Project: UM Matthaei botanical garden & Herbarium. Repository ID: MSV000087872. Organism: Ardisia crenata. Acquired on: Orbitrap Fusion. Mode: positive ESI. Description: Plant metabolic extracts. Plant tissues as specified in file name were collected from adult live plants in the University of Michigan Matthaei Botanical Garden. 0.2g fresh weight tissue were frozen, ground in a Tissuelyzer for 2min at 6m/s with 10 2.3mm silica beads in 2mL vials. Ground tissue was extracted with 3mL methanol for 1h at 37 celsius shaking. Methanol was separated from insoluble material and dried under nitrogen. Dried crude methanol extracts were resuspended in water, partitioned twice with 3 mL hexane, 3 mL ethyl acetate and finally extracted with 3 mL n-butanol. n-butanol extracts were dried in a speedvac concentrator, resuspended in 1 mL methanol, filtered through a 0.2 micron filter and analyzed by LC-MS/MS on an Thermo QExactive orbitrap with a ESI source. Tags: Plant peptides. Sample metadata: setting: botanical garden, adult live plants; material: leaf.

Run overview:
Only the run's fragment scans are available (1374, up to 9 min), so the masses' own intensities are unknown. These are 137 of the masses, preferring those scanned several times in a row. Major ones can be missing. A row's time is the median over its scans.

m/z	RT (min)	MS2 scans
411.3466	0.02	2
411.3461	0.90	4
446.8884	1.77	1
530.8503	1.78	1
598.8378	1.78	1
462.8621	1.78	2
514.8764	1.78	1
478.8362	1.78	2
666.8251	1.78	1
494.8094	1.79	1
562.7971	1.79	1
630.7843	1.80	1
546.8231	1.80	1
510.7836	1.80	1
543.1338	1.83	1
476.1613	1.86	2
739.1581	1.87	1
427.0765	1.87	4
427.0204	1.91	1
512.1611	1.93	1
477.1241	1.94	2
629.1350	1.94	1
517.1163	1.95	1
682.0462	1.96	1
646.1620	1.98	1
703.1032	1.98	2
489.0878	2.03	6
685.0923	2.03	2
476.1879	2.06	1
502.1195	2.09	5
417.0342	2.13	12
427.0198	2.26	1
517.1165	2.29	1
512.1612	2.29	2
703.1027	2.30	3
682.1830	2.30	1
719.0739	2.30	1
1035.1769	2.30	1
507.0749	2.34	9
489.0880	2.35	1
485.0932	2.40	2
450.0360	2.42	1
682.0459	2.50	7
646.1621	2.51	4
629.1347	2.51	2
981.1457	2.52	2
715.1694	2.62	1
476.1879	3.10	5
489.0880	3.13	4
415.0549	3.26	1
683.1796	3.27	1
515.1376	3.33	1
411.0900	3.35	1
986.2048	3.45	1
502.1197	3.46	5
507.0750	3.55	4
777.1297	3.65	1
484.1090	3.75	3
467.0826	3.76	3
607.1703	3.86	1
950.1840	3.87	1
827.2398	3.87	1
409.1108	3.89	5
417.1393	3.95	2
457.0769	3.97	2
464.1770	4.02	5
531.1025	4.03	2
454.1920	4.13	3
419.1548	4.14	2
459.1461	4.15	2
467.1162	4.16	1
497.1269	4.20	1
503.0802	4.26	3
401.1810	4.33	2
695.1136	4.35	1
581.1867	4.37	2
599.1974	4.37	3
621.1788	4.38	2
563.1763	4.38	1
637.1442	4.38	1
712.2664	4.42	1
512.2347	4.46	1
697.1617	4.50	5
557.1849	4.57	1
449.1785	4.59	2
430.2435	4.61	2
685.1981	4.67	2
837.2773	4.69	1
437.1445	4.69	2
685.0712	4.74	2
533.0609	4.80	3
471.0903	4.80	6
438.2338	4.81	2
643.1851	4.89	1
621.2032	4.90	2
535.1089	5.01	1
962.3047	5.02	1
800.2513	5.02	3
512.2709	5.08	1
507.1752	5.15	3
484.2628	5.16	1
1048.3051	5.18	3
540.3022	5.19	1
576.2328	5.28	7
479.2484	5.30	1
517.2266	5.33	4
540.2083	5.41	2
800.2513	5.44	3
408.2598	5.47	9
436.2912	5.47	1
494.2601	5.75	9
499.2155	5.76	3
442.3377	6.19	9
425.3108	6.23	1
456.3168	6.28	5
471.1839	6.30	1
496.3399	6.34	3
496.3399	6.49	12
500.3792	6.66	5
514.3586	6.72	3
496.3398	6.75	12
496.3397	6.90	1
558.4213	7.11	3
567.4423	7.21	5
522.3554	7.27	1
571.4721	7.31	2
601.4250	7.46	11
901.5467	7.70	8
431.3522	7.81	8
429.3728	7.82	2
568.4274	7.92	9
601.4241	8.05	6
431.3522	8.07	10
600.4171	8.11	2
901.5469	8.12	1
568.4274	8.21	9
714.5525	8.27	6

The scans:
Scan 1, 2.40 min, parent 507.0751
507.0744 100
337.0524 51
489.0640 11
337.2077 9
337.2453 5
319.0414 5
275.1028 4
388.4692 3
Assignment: Likely formula C20H20O14 ([M+Na]+, ion C20H20NaO14+). Confidence 0.97.

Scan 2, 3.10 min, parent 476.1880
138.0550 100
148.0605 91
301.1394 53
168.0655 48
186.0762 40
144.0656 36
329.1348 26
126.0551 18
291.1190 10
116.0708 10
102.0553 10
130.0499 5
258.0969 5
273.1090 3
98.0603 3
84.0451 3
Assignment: [M+H]+, C19H29N3O11, CC(=O)NC1C2OCC(O2)C(O)C1OC(C)C(=O)NC(C)C(=O)NC(CCC(=O)O)C(=O)O, (anNAM)-Ae [level 2]

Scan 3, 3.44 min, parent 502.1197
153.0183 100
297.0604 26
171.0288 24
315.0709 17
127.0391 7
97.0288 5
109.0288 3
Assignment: Fragments: 297.0604 C13H13O8+, 153.0183 C7H5O4+. [M+NH4]+, C20H20O14, O=C(OCC1OC(OC(=O)c2cc(O)c(O)c(O)c2)C(O)C(O)C1O)c1cc(O)c(O)c(O)c1, [3,4,5-trihydroxy-6-(3,4,5-trihydroxybenzoyl)oxyoxan-2-yl]methyl 3,4,5-trihydroxybenzoate [level 2] Isomers are not excluded.

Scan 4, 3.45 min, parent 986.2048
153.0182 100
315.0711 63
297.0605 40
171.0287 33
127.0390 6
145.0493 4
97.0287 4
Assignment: Appears at about the same time as scan 3, and the two masses fit one molecule, C20H20O14, as [M+NH4]+ there and [2M+NH4]+ here. Without that clue: Likely O=C(OCC1OC(OC(=O)c2cc(O)c(O)c(O)c2)C(O)C(O)C1O)c1cc(O)c(O)c(O)c1 or a close isomer (C20H20O14, [2M+NH4]+). Another ion of the same compound would help confirm this. Confidence 0.86.

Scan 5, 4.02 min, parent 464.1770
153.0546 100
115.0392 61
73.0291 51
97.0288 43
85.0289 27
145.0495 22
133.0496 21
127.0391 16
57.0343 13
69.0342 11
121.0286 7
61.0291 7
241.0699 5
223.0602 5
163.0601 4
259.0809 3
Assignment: Assigned ions: 153.0546 C8H9O3+, 145.0495 C6H9O4+, 115.0392 C5H7O3+, 97.0288 C5H5O2+, 85.0289 C4H5O2+, 73.0291 C3H5O2+. [M+NH4]+, C19H26O12, COC(=O)c1ccccc1OC1OC(COC2OCC(O)C(O)C2O)C(O)C(O)C1O, Gaultherin [level 2] No standard was run, so an isomer is possible.

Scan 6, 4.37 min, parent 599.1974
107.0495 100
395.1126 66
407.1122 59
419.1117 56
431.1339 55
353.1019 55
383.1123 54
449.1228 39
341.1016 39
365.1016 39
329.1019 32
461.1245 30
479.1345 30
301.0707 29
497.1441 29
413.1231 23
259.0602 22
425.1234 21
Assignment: Fragment formulas: 449.1228 C25H21O8+, 431.1339 C22H23O9+, 419.1117 C24H19O7+, 107.0495 C7H7O+. [M+H]+ of C27H34O15, probably Phloretin + C-Hex, C-Hex, O=C(CCc1ccc(O)cc1)c1c(O)c(C2OC(CO)C(O)C(O)C2O)c(O)c(C2OC(CO)C(O)C(O)C2O)c1O. Confidence 0.75.
Ranked candidates for C27H34O15 [M+H]+:
  Phloretin + C-Hex, C-Hex, O=C(CCc1ccc(O)cc1)c1c(O)c(C2OC(CO)C(O)C(O)C2O)c(O)c(C2OC(CO)C(O)C(O)C2O)c1O (0.75)
  O=C(CCc1cc(C2OC(CO)C(O)C(O)C2O)c(O)c(C2OC(CO)C(O)C(O)C2O)c1)c1c(O)cc(O)cc1O (0.04)
  none of these (0.21)

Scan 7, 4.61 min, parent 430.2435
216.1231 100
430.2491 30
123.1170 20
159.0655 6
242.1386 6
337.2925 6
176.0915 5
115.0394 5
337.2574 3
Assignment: [M+H]+ of C21H35NO8, probably COC(=O)CCC(=O)OCCN1C(C)(C)CC(OC(=O)CCC(=O)OC)CC1(C)C. Confidence 0.76.
Ranked candidates for C21H35NO8 [M+H]+:
  COC(=O)CCC(=O)OCCN1C(C)(C)CC(OC(=O)CCC(=O)OC)CC1(C)C (0.76)
  none of these (0.24)

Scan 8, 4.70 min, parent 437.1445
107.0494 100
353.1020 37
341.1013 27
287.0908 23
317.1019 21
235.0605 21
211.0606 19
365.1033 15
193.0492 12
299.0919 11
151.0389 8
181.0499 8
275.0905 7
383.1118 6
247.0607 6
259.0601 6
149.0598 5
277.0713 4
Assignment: Likely Nothofagin, O=C(CCc1ccc(O)cc1)c1c(O)cc(O)c(C2OC(CO)C(O)C(O)C2O)c1O or a close isomer (C21H24O10, [M+H]+). Confidence 0.74.
Ranked candidates for C21H24O10 [M+H]+:
  Nothofagin, O=C(CCc1ccc(O)cc1)c1c(O)cc(O)c(C2OC(CO)C(O)C(O)C2O)c1O (0.47)
  Phloridzin, O=C(CCc1ccc(O)cc1)c1c(O)cc(O)cc1OC1OC(CO)C(O)C(O)C1O (0.03)
  none of these (0.50)

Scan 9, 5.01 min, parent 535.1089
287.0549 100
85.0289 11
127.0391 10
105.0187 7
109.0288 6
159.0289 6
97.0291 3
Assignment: Likely UNII-Y21Y84KXUM, O=C(O)CC(=O)OCC1OC(Oc2c(-c3ccc(O)cc3)oc3cc(O)cc(O)c3c2=O)C(O)C(O)C1O or a close isomer (C24H22O14, [M+H]+). Confidence 0.75. Likely class: Flavonoids.

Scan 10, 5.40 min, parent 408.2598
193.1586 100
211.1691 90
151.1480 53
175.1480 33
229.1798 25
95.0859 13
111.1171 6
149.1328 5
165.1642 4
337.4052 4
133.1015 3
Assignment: Likely formula C19H34O8 ([M+NH4]+, ion C19H38NO8+). Confidence 0.99.

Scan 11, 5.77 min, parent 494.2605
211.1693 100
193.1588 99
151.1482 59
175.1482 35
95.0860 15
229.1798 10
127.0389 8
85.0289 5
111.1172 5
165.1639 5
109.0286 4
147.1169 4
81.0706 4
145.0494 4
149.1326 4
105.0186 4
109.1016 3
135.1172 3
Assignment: Assigned ions: 229.1798 C13H25O3+, 211.1693 C13H23O2+, 193.1588 C13H21O+, 175.1482 C13H19+, 151.1482 C11H19+, 95.0860 C7H11+. Likely formula C22H36O11 ([M+NH4]+, ion C22H40NO11+). Confidence 0.99.

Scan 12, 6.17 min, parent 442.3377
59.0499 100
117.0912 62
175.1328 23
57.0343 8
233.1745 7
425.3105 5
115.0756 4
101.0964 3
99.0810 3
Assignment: [M+NH4]+ of C21H44O8, probably PPG (7), CC(O)COC(C)COC(C)COC(C)COC(C)COC(C)COC(C)CO. Confidence 0.86.
Ranked candidates for C21H44O8 [M+NH4]+:
  PPG (7), CC(O)COC(C)COC(C)COC(C)COC(C)COC(C)COC(C)CO (0.86)
  CC(O)COCC(C)OCC(C)OCC(C)OCC(C)OCC(C)OCC(C)O (0.03)
  none of these (0.11)

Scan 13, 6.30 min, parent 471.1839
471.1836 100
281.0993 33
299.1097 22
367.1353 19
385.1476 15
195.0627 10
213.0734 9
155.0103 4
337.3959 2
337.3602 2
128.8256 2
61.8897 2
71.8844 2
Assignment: [M+Na]+ of C20H32O11, probably CC(O)CC(=O)OC(C)CC(=O)OC(C)CC(=O)OC(C)CC(=O)OC(C)CC(=O)O. Confidence 0.78.
Ranked candidates for C20H32O11 [M+Na]+:
  CC(O)CC(=O)OC(C)CC(=O)OC(C)CC(=O)OC(C)CC(=O)OC(C)CC(=O)O (0.78)
  none of these (0.22)

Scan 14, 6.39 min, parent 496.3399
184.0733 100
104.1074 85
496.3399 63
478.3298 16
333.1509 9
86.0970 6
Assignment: Fragments: 478.3298 C24H49NO6P+, 184.0733 C5H15NO4P+, 104.1074 C5H14NO+. Level 3: LPC 16:0 | C24H50NO7P | [M+H]+.

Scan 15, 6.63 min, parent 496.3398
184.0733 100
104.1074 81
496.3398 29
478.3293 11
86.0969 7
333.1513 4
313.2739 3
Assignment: Lipid: LPC 16:0 (C24H50NO7P, [M+H]+). The spectrum gives chain length, not branching or attachment site.

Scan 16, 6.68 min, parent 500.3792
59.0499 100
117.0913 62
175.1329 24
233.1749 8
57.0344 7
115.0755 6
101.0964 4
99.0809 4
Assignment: Assigned ions: 233.1749 C12H25O4+, 175.1329 C9H19O3+, 117.0913 C6H13O2+, 115.0755 C6H11O2+, 59.0499 C3H7O+, 57.0344 C3H5O+. [M+NH4]+ of C24H50O9, probably PPG (8), CC(O)COC(C)COC(C)COC(C)COC(C)COC(C)COC(C)COC(C)CO. Confidence 0.72. Likely class: Organooxygen compounds.
Ranked candidates for C24H50O9 [M+NH4]+:
  PPG (8), CC(O)COC(C)COC(C)COC(C)COC(C)COC(C)COC(C)COC(C)CO (0.72)
  CC(O)COC(C)COC(C)COC(C)COCC(C)OCC(C)OCC(C)OCC(C)O (0.06)
  none of these (0.22)

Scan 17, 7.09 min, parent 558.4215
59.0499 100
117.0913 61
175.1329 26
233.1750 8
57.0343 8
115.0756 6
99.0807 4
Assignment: Best structure, with high confidence: PPG (9), CC(O)COC(C)COC(C)COC(C)COC(C)COC(C)COC(C)COC(C)COC(C)CO (C27H56O10, [M+NH4]+). Confidence 0.97.
Ranked candidates for C27H56O10 [M+NH4]+:
  PPG (9), CC(O)COC(C)COC(C)COC(C)COC(C)COC(C)COC(C)COC(C)COC(C)CO (0.97)
  none of these (0.03)

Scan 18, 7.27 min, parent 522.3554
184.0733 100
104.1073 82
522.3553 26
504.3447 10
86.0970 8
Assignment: Assigned product ions: 504.3447 C26H51NO6P+, 184.0733 C5H15NO4P+, 104.1073 C5H14NO+, 86.0970 C5H12N+. LPC 18:1, C26H52NO7P, [M+H]+; lysophosphatidylcholine by its class-specific fragments.

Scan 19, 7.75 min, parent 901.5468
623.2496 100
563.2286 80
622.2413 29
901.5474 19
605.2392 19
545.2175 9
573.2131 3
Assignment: [M+H]+ of C55H72N4O7; a weak lead is C=CC1=C(C)C2=NC1=CC1=NC(=C(CC)C1=CO)C=c1[nH]c3c(c1C)C(=O)C(O)(C(=O)OC)C=3C1=NC(=C2)C(C)C1CCC(=O)OCC=C(C)CCCC(C)CCCC(C)CCCC(C)C or something close to it. Confidence 0.51.

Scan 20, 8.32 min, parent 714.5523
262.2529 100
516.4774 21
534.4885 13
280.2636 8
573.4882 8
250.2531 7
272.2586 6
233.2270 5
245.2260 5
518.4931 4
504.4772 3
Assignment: Precursor loses C6H12O6 to 534.4885. Peaks explained: 534.4885 C34H64NO3+, 516.4774 C34H62NO2+, 280.2636 C18H34NO+, 262.2529 C18H32N+. A weak lead: HexCer 34:2;O3, C40H75NO9, [M+H]+. Confidence 0.63.

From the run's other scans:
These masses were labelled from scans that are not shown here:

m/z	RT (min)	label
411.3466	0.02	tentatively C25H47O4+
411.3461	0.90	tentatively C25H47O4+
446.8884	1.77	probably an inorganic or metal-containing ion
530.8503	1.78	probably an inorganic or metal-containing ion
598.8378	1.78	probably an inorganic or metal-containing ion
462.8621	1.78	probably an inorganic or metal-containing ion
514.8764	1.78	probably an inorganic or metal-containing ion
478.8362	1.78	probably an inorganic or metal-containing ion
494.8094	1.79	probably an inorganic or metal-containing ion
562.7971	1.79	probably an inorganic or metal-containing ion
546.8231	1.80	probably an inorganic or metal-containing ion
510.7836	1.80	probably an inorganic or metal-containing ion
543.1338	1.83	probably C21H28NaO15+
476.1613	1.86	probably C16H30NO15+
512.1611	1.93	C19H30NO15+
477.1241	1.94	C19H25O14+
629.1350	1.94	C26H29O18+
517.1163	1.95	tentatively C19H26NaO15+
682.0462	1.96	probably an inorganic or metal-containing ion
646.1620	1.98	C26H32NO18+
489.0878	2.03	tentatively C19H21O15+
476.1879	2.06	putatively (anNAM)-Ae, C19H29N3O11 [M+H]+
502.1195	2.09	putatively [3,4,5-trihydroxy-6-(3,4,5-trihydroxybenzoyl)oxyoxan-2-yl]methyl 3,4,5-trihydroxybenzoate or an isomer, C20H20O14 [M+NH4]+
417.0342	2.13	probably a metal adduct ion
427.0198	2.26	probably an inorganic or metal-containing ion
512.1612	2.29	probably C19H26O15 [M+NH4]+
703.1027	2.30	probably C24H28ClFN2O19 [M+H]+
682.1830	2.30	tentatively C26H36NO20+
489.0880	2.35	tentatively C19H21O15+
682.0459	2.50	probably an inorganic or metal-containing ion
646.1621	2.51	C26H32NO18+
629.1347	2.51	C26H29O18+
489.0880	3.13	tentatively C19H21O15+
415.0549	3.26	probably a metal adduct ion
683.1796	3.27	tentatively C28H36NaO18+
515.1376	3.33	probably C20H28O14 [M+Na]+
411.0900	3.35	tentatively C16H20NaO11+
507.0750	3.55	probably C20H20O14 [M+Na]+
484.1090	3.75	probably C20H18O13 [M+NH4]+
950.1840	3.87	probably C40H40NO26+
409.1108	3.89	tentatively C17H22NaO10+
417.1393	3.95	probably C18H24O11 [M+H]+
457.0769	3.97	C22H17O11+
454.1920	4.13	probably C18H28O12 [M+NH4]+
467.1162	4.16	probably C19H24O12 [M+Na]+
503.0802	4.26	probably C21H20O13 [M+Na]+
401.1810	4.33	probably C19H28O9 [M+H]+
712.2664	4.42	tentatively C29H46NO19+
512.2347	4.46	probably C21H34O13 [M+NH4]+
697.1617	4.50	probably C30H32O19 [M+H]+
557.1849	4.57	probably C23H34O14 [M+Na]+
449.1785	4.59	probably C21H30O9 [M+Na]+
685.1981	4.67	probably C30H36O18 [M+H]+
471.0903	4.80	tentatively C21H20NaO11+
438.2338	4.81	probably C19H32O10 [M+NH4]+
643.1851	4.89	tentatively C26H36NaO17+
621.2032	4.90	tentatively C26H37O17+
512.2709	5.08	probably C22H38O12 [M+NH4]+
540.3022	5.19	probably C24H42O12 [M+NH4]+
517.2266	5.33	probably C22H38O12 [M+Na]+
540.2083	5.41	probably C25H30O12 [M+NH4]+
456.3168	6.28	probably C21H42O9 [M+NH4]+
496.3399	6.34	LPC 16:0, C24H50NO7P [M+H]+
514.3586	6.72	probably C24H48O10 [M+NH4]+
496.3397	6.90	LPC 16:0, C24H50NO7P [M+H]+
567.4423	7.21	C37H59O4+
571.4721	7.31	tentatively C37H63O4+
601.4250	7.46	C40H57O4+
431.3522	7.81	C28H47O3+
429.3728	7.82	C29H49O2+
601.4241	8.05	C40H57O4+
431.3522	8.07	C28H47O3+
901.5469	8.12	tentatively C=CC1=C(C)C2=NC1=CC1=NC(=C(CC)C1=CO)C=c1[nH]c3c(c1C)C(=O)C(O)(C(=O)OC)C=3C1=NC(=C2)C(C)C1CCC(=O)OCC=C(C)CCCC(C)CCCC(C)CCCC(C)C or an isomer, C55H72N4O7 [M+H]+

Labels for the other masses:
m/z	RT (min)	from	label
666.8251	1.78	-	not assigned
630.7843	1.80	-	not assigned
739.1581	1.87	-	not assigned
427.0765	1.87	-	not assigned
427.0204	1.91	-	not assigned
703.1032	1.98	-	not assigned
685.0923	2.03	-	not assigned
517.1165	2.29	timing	probably [M+Na]+ of the molecule that gives 512.1612 (C19H26O15)
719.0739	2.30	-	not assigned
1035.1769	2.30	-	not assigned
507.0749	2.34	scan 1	probably C20H20O14 [M+Na]+
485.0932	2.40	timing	probably [M+H]+ of the molecule that gives 507.0749 (C20H20O14)
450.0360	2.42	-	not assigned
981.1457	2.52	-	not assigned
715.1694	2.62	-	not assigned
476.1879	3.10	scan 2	putatively (anNAM)-Ae, C19H29N3O11 [M+H]+
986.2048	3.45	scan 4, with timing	likely O=C(OCC1OC(OC(=O)c2cc(O)c(O)c(O)c2)C(O)C(O)C1O)c1cc(O)c(O)c(O)c1 or an isomer, C20H20O14 [2M+NH4]+, though it may just be [2M+NH4]+ of the molecule that gives 502.1197 (C20H20O14)
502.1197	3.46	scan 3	putatively [3,4,5-trihydroxy-6-(3,4,5-trihydroxybenzoyl)oxyoxan-2-yl]methyl 3,4,5-trihydroxybenzoate or an isomer, C20H20O14 [M+NH4]+
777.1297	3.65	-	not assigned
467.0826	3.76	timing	probably [M+H]+ of the molecule that gives 484.1090 (C20H18O13)
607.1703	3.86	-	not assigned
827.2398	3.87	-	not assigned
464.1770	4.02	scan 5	putatively Gaultherin or an isomer, C19H26O12 [M+NH4]+
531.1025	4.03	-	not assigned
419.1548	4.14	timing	probably [M+H-H2O]+ of the molecule that gives 454.1920 (C18H28O12)
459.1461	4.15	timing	probably [M+Na]+ of the molecule that gives 454.1920 (C18H28O12)
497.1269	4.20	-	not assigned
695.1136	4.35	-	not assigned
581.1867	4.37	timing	probably [M+H-H2O]+ of the molecule that gives 599.1974 (likely Phloretin + C-Hex, C-Hex)
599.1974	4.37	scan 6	likely Phloretin + C-Hex, C-Hex, C27H34O15 [M+H]+
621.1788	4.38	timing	probably [M+Na]+ of the molecule that gives 599.1974 (likely Phloretin + C-Hex, C-Hex)
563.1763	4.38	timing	probably [M+H-2H2O]+ of the molecule that gives 599.1974 (likely Phloretin + C-Hex, C-Hex)
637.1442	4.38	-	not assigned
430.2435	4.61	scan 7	likely COC(=O)CCC(=O)OCCN1C(C)(C)CC(OC(=O)CCC(=O)OC)CC1(C)C, C21H35NO8 [M+H]+, usually a lab contaminant
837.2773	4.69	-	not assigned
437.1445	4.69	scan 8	likely Nothofagin or an isomer, C21H24O10 [M+H]+
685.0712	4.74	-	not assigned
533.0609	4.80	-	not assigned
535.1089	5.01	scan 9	likely UNII-Y21Y84KXUM or an isomer, C24H22O14 [M+H]+
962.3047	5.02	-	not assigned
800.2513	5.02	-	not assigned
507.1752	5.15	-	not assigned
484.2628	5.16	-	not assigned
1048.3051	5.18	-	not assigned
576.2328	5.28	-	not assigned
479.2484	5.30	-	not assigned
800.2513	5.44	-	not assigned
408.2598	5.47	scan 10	probably C19H34O8 [M+NH4]+
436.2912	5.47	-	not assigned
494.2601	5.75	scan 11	probably C22H36O11 [M+NH4]+
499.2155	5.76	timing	probably [M+Na]+ of the molecule that gives 494.2601 (C22H36O11)
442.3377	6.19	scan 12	likely PPG (7), C21H44O8 [M+NH4]+, usually a lab contaminant
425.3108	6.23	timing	probably [M+H]+ of the molecule that gives 442.3377 (likely PPG (7)), usually a lab contaminant
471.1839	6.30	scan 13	likely CC(O)CC(=O)OC(C)CC(=O)OC(C)CC(=O)OC(C)CC(=O)OC(C)CC(=O)O, C20H32O11 [M+Na]+
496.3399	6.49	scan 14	LPC 16:0, C24H50NO7P [M+H]+
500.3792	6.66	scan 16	likely PPG (8), C24H50O9 [M+NH4]+, usually a lab contaminant
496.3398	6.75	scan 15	LPC 16:0, C24H50NO7P [M+H]+
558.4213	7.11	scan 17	PPG (9), C27H56O10 [M+NH4]+, usually a lab contaminant
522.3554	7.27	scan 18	LPC 18:1, C26H52NO7P [M+H]+
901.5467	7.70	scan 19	tentatively C=CC1=C(C)C2=NC1=CC1=NC(=C(CC)C1=CO)C=c1[nH]c3c(c1C)C(=O)C(O)(C(=O)OC)C=3C1=NC(=C2)C(C)C1CCC(=O)OCC=C(C)CCCC(C)CCCC(C)CCCC(C)C or an isomer, C55H72N4O7 [M+H]+
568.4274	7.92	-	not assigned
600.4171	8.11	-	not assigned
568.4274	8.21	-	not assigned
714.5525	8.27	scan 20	tentatively HexCer 34:2;O3, C40H75NO9 [M+H]+

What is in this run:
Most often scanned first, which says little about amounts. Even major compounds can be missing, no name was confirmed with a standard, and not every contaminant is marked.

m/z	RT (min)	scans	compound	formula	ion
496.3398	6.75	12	LPC 16:0	C24H50NO7P	[M+H]+
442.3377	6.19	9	likely PPG (7), usually a lab contaminant	C21H44O8	[M+NH4]+
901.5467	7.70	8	tentatively C=CC1=C(C)C2=NC1=CC1=NC(=C(CC)C1=CO)C=c1[nH]c3c(c1C)C(=O)C(O)(C(=O)OC)C=3C1=NC(=C2)C(C)C1CCC(=O)OCC=C(C)CCCC(C)CCCC(C)CCCC(C)C or an isomer	C55H72N4O7	[M+H]+
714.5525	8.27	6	tentatively HexCer 34:2;O3	C40H75NO9	[M+H]+
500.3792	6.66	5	likely PPG (8), usually a lab contaminant	C24H50O9	[M+NH4]+
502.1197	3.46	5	putatively [3,4,5-trihydroxy-6-(3,4,5-trihydroxybenzoyl)oxyoxan-2-yl]methyl 3,4,5-trihydroxybenzoate or an isomer	C20H20O14	[M+NH4]+
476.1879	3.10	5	putatively (anNAM)-Ae	C19H29N3O11	[M+H]+
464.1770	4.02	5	putatively Gaultherin or an isomer	C19H26O12	[M+NH4]+
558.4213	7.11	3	PPG (9), usually a lab contaminant	C27H56O10	[M+NH4]+
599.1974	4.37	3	likely Phloretin + C-Hex, C-Hex	C27H34O15	[M+H]+
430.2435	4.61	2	likely COC(=O)CCC(=O)OCCN1C(C)(C)CC(OC(=O)CCC(=O)OC)CC1(C)C, usually a lab contaminant	C21H35NO8	[M+H]+
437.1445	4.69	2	likely Nothofagin or an isomer	C21H24O10	[M+H]+
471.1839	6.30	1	likely CC(O)CC(=O)OC(C)CC(=O)OC(C)CC(=O)OC(C)CC(=O)OC(C)CC(=O)O	C20H32O11	[M+Na]+
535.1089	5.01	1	likely UNII-Y21Y84KXUM or an isomer	C24H22O14	[M+H]+
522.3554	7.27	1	LPC 18:1	C26H52NO7P	[M+H]+